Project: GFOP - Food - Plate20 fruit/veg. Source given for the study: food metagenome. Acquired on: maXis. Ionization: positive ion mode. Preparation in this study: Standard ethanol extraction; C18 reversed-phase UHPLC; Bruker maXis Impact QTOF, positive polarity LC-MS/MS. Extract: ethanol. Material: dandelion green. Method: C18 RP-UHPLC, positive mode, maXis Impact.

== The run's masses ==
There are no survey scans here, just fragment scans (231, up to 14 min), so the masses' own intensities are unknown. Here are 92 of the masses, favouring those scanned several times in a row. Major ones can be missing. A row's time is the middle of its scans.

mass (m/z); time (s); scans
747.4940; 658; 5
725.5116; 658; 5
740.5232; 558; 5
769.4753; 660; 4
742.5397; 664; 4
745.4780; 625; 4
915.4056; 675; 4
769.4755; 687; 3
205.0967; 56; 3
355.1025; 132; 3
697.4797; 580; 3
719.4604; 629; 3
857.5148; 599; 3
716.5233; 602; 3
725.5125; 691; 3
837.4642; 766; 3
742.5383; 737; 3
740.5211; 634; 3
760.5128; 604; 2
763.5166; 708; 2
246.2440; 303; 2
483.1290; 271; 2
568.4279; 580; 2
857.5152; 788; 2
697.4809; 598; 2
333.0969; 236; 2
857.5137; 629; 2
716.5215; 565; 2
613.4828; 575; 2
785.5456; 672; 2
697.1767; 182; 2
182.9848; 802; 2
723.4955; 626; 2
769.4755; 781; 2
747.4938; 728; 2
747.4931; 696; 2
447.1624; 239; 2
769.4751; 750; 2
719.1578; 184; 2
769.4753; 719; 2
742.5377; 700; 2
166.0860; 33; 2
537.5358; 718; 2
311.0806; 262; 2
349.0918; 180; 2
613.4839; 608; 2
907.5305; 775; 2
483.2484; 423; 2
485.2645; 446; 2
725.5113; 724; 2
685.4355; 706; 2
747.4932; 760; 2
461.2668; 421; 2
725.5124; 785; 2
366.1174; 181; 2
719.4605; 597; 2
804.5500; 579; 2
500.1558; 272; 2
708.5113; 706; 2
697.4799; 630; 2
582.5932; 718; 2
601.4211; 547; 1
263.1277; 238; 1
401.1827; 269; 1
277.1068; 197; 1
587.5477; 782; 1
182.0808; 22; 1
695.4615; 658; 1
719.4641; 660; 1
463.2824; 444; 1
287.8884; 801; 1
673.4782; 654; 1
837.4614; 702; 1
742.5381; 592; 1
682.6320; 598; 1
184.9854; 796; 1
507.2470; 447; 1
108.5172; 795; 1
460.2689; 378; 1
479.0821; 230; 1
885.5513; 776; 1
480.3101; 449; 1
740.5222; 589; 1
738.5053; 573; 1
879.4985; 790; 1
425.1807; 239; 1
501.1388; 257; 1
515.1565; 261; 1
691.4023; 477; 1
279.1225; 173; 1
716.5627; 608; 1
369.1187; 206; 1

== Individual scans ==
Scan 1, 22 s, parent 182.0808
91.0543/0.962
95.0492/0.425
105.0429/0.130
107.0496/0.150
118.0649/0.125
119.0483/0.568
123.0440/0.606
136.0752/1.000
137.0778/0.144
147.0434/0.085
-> Putatively Tyrosine (C9H11NO3, [M+H]+): NC(Cc1ccc(O)cc1)C(=O)O.
Peaks: 91.0543 C7H7+ benzyl/tropylium; 95.0492 C6H7O+ (*c1ccc(O)cc1); 107.0496 C7H7O+ hydroxybenzyl; 118.0649 C8H8N+ (CH2O2 + H2O lost); 119.0483 C8H7O+ (CH5NO2 lost); 123.0440 C7H7O2+ (C2H5NO lost); 136.0752 C8H10NO+ tyrosine immonium; 147.0434 C9H7O2+ (H2O + NH3 lost)

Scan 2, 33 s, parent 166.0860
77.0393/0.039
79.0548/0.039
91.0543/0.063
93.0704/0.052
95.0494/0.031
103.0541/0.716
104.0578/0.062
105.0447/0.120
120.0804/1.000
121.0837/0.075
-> Neutral formula C9H11NO2 ([M+H]+); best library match Phenylalanine, SMILES NC(Cc1ccccc1)C(=O)O. Class: Carboxylic acids and derivatives.
Peaks: 79.0548 C6H7+ (*c1ccccc1); 91.0543 C7H7+ benzyl/tropylium; 93.0704 C7H9+ (*Cc1ccccc1); 95.0494 C6H7O+ (C3H5NO lost); 103.0541 C8H7+ (CH5NO2 lost); 120.0804 C8H10N+ phenylalanine immonium

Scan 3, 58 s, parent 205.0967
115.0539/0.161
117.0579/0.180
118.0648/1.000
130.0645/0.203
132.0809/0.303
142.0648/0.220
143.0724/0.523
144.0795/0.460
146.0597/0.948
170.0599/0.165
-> C11H12N2O2, seen as [M+H]+. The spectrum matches Tryptophan, NC(Cc1c[nH]c2ccccc12)C(=O)O (MSI level 2). Belongs to Organoheterocyclic compounds > Indoles and derivatives.
Peaks: 115.0539 C9H7+ (C2H6N2O2 lost); 117.0579 C8H7N+•; 118.0648 C8H8N+ (*c1c[nH]c2ccccc12); 130.0645 C9H8N+ indolylmethyl (quinolinium); 132.0809 C9H10N+ (*Cc1c[nH]c2ccccc12); 142.0648 C10H8N+ (CH5NO2 lost); 143.0724 C10H9N+•; 144.0795 C10H10N+ (CH3NO2 lost); 146.0597 C9H8NO+ (C2H5NO lost); 170.0599 C11H8NO+ (H2O + NH3 lost)

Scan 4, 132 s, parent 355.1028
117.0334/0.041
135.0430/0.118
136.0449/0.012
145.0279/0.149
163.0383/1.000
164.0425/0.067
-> Level 2: Chlorogenic Acid | C16H18O9 | [M+H]+ | O=C(C=Cc1ccc(O)c(O)c1)OC1CC(O)(C(=O)O)CC(O)C1O The spectrum does not separate it from Cryptochlorogenic acid (O=C(C=Cc1ccc(O)c(O)c1)OC1C(O)CC(O)(C(=O)O)CC1O). Class: Organic oxygen compounds / Organooxygen compounds.
Peaks: 117.0334 C8H5O+; 135.0430 C8H7O2+; 145.0279 C9H5O2+; 163.0383 C9H7O3+ (C7H12O6 lost)

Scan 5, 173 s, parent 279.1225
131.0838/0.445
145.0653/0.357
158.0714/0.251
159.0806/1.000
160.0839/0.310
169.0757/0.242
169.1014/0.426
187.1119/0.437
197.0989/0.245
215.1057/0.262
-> Tentatively 11-B,13-Dihydro-lactucin, CC1=C2C(=O)C=C(CO)C2C2OC(=O)C(C)C2C(O)C1 (C15H18O5, [M+H]+). Class: Lactones.
Candidates for C15H18O5 [M+H]+, with the chance of each: 11-B,13-Dihydro-lactucin, CC1=C2C(=O)C=C(CO)C2C2OC(=O)C(C)C2C(O)C1 (0.51); CC1=CC(=O)C2=C(CO)CC(O)C3C(C)C(=O)OC3C12 (0.04); something else (0.45)
Peaks: 145.0653 C10H9O+ (C5H10O4 lost); 158.0714 C11H10O+•; 159.0806 C11H11O+ (C4H8O4 lost); 169.1014 C13H13+ (C2H6O5 lost); 187.1119 C13H15O+ (C2H4O4 lost); 215.1057 C14H15O2+ (CH2O2 + H2O lost)

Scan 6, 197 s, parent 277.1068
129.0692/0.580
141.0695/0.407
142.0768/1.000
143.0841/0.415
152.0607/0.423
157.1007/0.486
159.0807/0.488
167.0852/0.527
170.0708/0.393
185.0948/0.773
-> [M+H]+ of C15H16O5; a weak lead is Lactucin, C=C1C(=O)OC2C3C(CO)=CC(=O)C3=C(C)CC(O)C12 or something close to it.
Candidates for C15H16O5 [M+H]+, with the chance of each: Lactucin, C=C1C(=O)OC2C3C(CO)=CC(=O)C3=C(C)CC(O)C12 (0.26); something else (0.74)
Peaks: 129.0692 C10H9+ (C5H8O5 lost); 141.0695 C11H9+ (C4H8O5 lost); 142.0768 C11H10+•; 152.0607 C12H8+•; 157.1007 C12H13+ (C3H4O5 lost); 159.0807 C11H11O+ (C4H6O4 lost); 167.0852 C13H11+ (C2H6O5 lost); 185.0948 C13H13O+ (C2H4O4 lost)

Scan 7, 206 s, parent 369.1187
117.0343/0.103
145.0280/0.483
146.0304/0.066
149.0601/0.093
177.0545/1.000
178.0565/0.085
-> 4-Feruloylquinic acid, C17H20O9, [M+H]+, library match (level 2). SMILES COc1cc(C=CC(=O)OC2C(O)CC(O)(C(=O)O)CC2O)ccc1O The spectrum does not separate it from 3-O-Feruloylquinic acid (COc1cc(C=CC(=O)OC2CC(O)(C(=O)O)CC(O)C2O)ccc1O). (Organic oxygen compounds / Organooxygen compounds).
Peaks: 117.0343 C8H5O+; 145.0280 C9H5O2+; 149.0601 C9H9O2+; 177.0545 C10H9O3+ (C7H12O6 lost)

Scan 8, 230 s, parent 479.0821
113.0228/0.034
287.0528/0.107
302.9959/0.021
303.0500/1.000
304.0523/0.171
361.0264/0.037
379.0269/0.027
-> Likely Quercetin-3-O-glucuronide, O=C(O)C1OC(Oc2c(-c3ccc(O)c(O)c3)oc3cc(O)cc(O)c3c2=O)C(O)C(O)C1O or a close isomer (C21H18O13, [M+H]+).
Peaks: 287.0528 C15H11O6+ (C6H8O7 lost); 303.0500 C15H11O7+ (C6H8O6 lost)

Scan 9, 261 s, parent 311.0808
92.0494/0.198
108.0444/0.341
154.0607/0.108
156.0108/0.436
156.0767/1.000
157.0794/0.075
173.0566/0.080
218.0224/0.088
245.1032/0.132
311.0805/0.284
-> Likely Sulfadimethoxine, COc1cc(NS(=O)(=O)c2ccc(N)cc2)nc(OC)n1 (C12H14N4O4S, [M+H]+). Class: Benzene and substituted derivatives.
Candidates for C12H14N4O4S [M+H]+, with the chance of each: Sulfadimethoxine, COc1cc(NS(=O)(=O)c2ccc(N)cc2)nc(OC)n1 (0.79); sulphamoprine, COc1cc(OC)nc(NS(=O)(=O)c2ccc(N)cc2)n1 (0.09); Sulfadoxine, COc1ncnc(NS(=O)(=O)c2ccc(N)cc2)c1OC (0.05); something else (0.07)
Peaks: 92.0494 C6H6N+ (*c1ccc(N)cc1); 108.0444 C6H6NO+; 154.0607 C6H8N3O2+ (*Nc1cc(OC)nc(OC)n1); 156.0108 C6H6NO2S+ (*S(=O)(=O)c1ccc(N)cc1); 156.0767 C6H10N3O2+ (*Nc1cc(OC)nc(OC)n1); 173.0566 C6H9N2O4+ (C6H6N2S lost); 218.0224 C6H8N3O4S+ (*S(=O)(=O)Nc1cc(OC)nc(OC)n1); 245.1032 C12H13N4O2+ (H2O2S lost); 311.0805 precursor

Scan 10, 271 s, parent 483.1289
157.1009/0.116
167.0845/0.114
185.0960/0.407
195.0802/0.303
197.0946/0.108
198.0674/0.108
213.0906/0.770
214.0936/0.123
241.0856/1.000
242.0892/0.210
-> Likely lactucopicrin, C=C1C(=O)OC2C3C(COC(=O)C(=O)O)=CC(=O)C3=C(C)CC(OC(=O)Cc3ccc(O)cc3)C12 or a close isomer (C25H22O10, [M+H]+).
Candidates for C25H22O10 [M+H]+, with the chance of each: lactucopicrin, C=C1C(=O)OC2C3C(COC(=O)C(=O)O)=CC(=O)C3=C(C)CC(OC(=O)Cc3ccc(O)cc3)C12 (0.48); something else (0.52)
Peaks: 157.1009 C12H13+; 167.0845 C13H11+; 185.0960 C13H13O+; 195.0802 C14H11O+; 197.0946 C14H13O+; 198.0674 C13H10O2+•; 213.0906 C14H13O2+; 241.0856 C15H13O3+

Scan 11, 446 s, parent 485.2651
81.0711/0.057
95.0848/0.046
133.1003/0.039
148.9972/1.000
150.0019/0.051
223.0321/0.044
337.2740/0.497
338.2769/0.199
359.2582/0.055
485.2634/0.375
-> [M+Na]+ of C23H43O7P; a weak lead is CCCCCC=CCC=CCCCCCCCC(=O)OCC(O)COP(=O)(O)OCC or something close to it. Class: Glycerophospholipids.
Candidates for C23H43O7P [M+Na]+, with the chance of each: CCCCCC=CCC=CCCCCCCCC(=O)OCC(O)COP(=O)(O)OCC (0.35); CCCCCC=CCC=CCCCCCCCC(=O)OCC(O)COP(=O)(OC)OC (in silico) (0.07); something else (0.58)
Peaks: 95.0848 C7H11+; 148.9972 C2H7NaO4P+; 337.2740 C21H37O3+ (C2H6NaO4P lost); 485.2634 precursor

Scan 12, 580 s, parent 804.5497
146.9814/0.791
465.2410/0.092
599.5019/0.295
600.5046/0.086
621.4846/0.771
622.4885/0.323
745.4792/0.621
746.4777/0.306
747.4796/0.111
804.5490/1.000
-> Tentatively the lipid PC 36:4 (C44H80NO8P, [M+Na]+).
Peaks: 146.9814 C2H5NaO4P+; 465.2410 C25H38O6P+; 745.4792 C41H71NaO8P+ (C3H9N lost); 804.5490 precursor

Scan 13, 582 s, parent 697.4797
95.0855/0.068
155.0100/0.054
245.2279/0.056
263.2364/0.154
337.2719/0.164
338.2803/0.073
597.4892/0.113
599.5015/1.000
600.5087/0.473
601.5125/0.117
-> Tentatively the lipid PA 36:4 (C39H69O8P, [M+H]+).
Peaks: 95.0855 C7H11+; 155.0100 C3H8O5P+; 263.2364 C18H31O+; 337.2719 C21H37O3+; 597.4892 C39H65O4+; 599.5015 C39H67O4+ (H3PO4 lost); 600.5087 C39H68O4+•

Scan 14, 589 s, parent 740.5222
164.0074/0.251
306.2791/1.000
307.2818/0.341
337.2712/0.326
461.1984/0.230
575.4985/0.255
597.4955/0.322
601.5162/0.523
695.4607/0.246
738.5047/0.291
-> Likely LNAPE 18:2/N-18:2, CCCCCC=CCC=CCCCCCCCC(=O)NCCOP(=O)(O)OCC(O)COC(=O)CCCCCCCC=CCC=CCCCCC or a close isomer (C41H74NO8P, [M+H]+). Class: Glycerophospholipids.
Peaks: 306.2791 C20H36NO+; 337.2712 C21H37O3+; 601.5162 C39H69O4+ (C2H6NO4P lost); 695.4607 C39H68O8P+ (C2H7N lost)

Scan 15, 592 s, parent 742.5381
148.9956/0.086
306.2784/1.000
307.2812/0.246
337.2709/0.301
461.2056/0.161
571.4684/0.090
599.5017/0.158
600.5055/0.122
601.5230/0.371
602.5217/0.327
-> PE 36:3, C41H76NO8P, [M+H]+; phosphatidylethanolamine by its class-specific fragments.
Peaks: 306.2784 C20H36NO+; 337.2709 C21H37O3+; 571.4684 C37H63O4+; 599.5017 C39H67O4+

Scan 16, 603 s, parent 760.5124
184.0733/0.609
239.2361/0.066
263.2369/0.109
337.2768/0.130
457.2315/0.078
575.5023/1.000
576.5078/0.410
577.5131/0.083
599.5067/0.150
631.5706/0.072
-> Lipid: PS 34:2 (C40H74NO10P, [M+H]+). Only the total of carbons and double bonds is known.
Peaks: 239.2361 C16H31O+; 263.2369 C18H31O+; 337.2768 C24H35N+•; 457.2315 C23H38O7P+; 575.5023 C37H67O4+ (C3H8NO6P lost); 599.5067 C39H67O4+

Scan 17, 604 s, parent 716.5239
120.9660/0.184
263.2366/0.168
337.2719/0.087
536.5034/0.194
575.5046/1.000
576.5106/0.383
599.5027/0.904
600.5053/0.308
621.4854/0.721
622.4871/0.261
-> Level 3: PE 34:2 | C39H74NO8P | [M+H]+.
Peaks: 263.2366 C18H31O+; 337.2719 C21H37O3+; 536.5034 C34H66NO3+ (C5H9O5P lost); 575.5046 C37H67O4+ (C2H8NO4P lost); 621.4854 C34H70O7P+ (C5H5NO lost)

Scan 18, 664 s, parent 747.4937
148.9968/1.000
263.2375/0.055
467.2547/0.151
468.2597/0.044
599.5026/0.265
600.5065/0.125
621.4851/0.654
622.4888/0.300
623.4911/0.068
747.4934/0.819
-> Ion C41H73NaO8P+, likely [M+Na]+ of C41H73O8P; structure open. Class: Glycerophospholipids.
Peaks: 148.9968 C2H7NaO4P+; 263.2375 C18H31O+; 747.4934 precursor

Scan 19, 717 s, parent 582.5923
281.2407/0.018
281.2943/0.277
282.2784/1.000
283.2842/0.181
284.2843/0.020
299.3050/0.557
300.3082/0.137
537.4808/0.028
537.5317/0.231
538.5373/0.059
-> Likely N-[2-(hexadecanoylamino)ethyl]octadecanamide, CCCCCCCCCCCCCCCCCC(=O)NCCNC(=O)CCCCCCCCCCCCCCC or a close isomer (C36H72N2O2, [M+NH4]+).
Peaks: 281.2943 C18H37N2+; 282.2784 C18H36NO+; 299.3050 C18H39N2O+; 537.5317 C34H69N2O2+ (C2H7N lost)

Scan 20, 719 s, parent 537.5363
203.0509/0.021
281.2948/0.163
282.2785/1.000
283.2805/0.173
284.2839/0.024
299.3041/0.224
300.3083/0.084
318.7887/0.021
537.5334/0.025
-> [M+H]+ of C34H68N2O2; a weak lead is N-[2-(hexadecanoylamino)ethyl]hexadecanamide, CCCCCCCCCCCCCCCC(=O)NCCNC(=O)CCCCCCCCCCCCCCC or something close to it. Class: Fatty Acyls.
Peaks: 281.2948 C18H37N2+; 282.2785 C18H36NO+; 299.3041 C18H39N2O+; 537.5334 precursor

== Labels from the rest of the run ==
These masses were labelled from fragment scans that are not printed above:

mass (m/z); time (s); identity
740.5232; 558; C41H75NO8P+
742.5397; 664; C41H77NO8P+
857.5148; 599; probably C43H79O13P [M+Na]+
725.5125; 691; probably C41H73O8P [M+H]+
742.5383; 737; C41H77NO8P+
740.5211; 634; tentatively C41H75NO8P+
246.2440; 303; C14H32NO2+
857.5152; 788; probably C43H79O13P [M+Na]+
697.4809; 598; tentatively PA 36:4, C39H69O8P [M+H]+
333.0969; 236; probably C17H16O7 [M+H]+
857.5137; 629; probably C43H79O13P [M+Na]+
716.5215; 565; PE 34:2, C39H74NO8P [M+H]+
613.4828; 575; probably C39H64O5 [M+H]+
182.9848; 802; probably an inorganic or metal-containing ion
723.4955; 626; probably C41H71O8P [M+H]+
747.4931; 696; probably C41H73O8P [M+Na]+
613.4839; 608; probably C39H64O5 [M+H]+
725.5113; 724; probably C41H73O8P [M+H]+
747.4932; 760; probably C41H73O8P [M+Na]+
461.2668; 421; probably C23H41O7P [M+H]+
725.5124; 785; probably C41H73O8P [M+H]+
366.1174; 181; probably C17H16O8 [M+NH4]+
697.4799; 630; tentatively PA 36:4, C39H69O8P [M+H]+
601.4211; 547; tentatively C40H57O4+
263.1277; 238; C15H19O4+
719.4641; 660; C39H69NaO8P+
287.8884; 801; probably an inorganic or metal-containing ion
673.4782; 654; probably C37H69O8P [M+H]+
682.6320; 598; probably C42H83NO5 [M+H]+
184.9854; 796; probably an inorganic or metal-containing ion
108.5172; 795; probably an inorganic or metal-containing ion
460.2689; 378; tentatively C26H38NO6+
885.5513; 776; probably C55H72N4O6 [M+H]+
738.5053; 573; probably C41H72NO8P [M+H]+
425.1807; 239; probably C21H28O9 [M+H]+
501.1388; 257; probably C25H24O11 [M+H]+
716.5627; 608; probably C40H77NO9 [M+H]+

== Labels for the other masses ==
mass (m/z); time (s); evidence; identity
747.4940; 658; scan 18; probably C41H73O8P [M+Na]+
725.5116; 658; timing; probably [M+H]+ of the molecule that gives 747.4940 (C41H73O8P)
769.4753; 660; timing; probably [M+2Na-H]+ of the molecule that gives 747.4940 (C41H73O8P)
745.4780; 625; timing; probably [M+Na]+ of the molecule that gives 723.4955 (C41H71O8P)
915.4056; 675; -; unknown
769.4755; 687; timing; probably [M+2Na-H]+ of the molecule that gives 725.5125 (C41H73O8P)
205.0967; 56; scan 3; putatively Tryptophan, C11H12N2O2 [M+H]+
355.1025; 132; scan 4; putatively Chlorogenic Acid or an isomer, C16H18O9 [M+H]+
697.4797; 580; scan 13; tentatively PA 36:4, C39H69O8P [M+H]+
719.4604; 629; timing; probably [M+Na]+ of the molecule that gives 697.4799 (tentatively PA 36:4)
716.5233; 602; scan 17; PE 34:2, C39H74NO8P [M+H]+
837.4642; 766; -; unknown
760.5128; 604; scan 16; PS 34:2, C40H74NO10P [M+H]+
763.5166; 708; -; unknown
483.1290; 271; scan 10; likely lactucopicrin or an isomer, C25H22O10 [M+H]+
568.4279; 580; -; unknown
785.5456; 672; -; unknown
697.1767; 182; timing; probably [2M+H]+ of the molecule that gives 366.1174 (C17H16O8)
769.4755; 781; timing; probably [M+2Na-H]+ of the molecule that gives 725.5124 (C41H73O8P)
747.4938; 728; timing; probably [M+Na]+ of the molecule that gives 725.5113 (C41H73O8P)
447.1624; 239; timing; probably [M+Na]+ of the molecule that gives 425.1807 (C21H28O9)
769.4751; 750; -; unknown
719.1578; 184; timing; probably [2M+Na]+ of the molecule that gives 366.1174 (C17H16O8)
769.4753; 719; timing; probably [M+2Na-H]+ of the molecule that gives 725.5113 (C41H73O8P)
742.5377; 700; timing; probably [M+NH4]+ of the molecule that gives 747.4931 (C41H73O8P)
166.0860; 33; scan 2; putatively Phenylalanine, C9H11NO2 [M+H]+
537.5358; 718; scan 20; tentatively N-[2-(hexadecanoylamino)ethyl]hexadecanamide or an isomer, C34H68N2O2 [M+H]+, usually a lab contaminant
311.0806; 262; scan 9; likely Sulfadimethoxine, C12H14N4O4S [M+H]+, often an added standard
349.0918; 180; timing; probably [M+H]+ of the molecule that gives 366.1174 (C17H16O8)
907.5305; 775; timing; probably [M+Na]+ of the molecule that gives 885.5513 (C55H72N4O6)
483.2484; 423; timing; probably [M+Na]+ of the molecule that gives 461.2668 (C23H41O7P)
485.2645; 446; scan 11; tentatively CCCCCC=CCC=CCCCCCCCC(=O)OCC(O)COP(=O)(O)OCC or an isomer, C23H43O7P [M+Na]+
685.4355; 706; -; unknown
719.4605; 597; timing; probably [M+Na]+ of the molecule that gives 697.4809 (tentatively PA 36:4)
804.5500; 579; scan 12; tentatively PC 36:4, C44H80NO8P [M+Na]+
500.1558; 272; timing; probably [M+NH4]+ of the molecule that gives 483.1290 (likely lactucopicrin or an isomer)
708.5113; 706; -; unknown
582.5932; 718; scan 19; likely N-[2-(hexadecanoylamino)ethyl]octadecanamide or an isomer, C36H72N2O2 [M+NH4]+, usually a lab contaminant
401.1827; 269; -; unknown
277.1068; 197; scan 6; tentatively Lactucin or an isomer, C15H16O5 [M+H]+
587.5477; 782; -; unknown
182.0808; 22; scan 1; putatively Tyrosine, C9H11NO3 [M+H]+
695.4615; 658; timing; probably [M+Na]+ of the molecule that gives 673.4782 (C37H69O8P)
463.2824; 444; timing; probably [M+H]+ of the molecule that gives 485.2645 (tentatively CCCCCC=CCC=CCCCCCCCC(=O)OCC(O)COP(=O)(O)OCC or an isomer)
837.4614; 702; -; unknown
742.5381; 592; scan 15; PE 36:3, C41H76NO8P [M+H]+
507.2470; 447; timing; probably [M+2Na-H]+ of the molecule that gives 485.2645 (tentatively CCCCCC=CCC=CCCCCCCCC(=O)OCC(O)COP(=O)(O)OCC or an isomer)
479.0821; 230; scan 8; likely Quercetin-3-O-glucuronide or an isomer, C21H18O13 [M+H]+
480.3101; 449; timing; probably [M+NH4]+ of the molecule that gives 485.2645 (tentatively CCCCCC=CCC=CCCCCCCCC(=O)OCC(O)COP(=O)(O)OCC or an isomer)
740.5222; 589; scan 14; likely LNAPE 18:2/N-18:2 or an isomer, C41H74NO8P [M+H]+
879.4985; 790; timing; probably [M+2Na-H]+ of the molecule that gives 857.5152 (C43H79O13P)
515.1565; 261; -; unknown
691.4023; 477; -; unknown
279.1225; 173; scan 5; tentatively 11-B,13-Dihydro-lactucin, C15H18O5 [M+H]+
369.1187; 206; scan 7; putatively 4-Feruloylquinic acid or an isomer, C17H20O9 [M+H]+

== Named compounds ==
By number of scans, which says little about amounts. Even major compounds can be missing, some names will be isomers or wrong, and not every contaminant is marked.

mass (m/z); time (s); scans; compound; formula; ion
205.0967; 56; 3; putatively Tryptophan; C11H12N2O2; [M+H]+
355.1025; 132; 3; putatively Chlorogenic Acid or an isomer; C16H18O9; [M+H]+
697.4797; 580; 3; tentatively PA 36:4; C39H69O8P; [M+H]+
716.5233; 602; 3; PE 34:2; C39H74NO8P; [M+H]+
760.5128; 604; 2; PS 34:2; C40H74NO10P; [M+H]+
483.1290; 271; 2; likely lactucopicrin or an isomer; C25H22O10; [M+H]+
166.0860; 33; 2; putatively Phenylalanine; C9H11NO2; [M+H]+
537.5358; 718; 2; tentatively N-[2-(hexadecanoylamino)ethyl]hexadecanamide or an isomer, usually a lab contaminant; C34H68N2O2; [M+H]+
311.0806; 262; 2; likely Sulfadimethoxine, often an added standard; C12H14N4O4S; [M+H]+
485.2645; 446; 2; tentatively CCCCCC=CCC=CCCCCCCCC(=O)OCC(O)COP(=O)(O)OCC or an isomer; C23H43O7P; [M+Na]+
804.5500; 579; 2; tentatively PC 36:4; C44H80NO8P; [M+Na]+
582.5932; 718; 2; likely N-[2-(hexadecanoylamino)ethyl]octadecanamide or an isomer, usually a lab contaminant; C36H72N2O2; [M+NH4]+
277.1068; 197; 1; tentatively Lactucin or an isomer; C15H16O5; [M+H]+
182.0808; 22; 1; putatively Tyrosine; C9H11NO3; [M+H]+
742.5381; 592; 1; PE 36:3; C41H76NO8P; [M+H]+
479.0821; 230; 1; likely Quercetin-3-O-glucuronide or an isomer; C21H18O13; [M+H]+
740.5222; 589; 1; likely LNAPE 18:2/N-18:2 or an isomer; C41H74NO8P; [M+H]+
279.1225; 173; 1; tentatively 11-B,13-Dihydro-lactucin; C15H18O5; [M+H]+
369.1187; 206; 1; putatively 4-Feruloylquinic acid or an isomer; C17H20O9; [M+H]+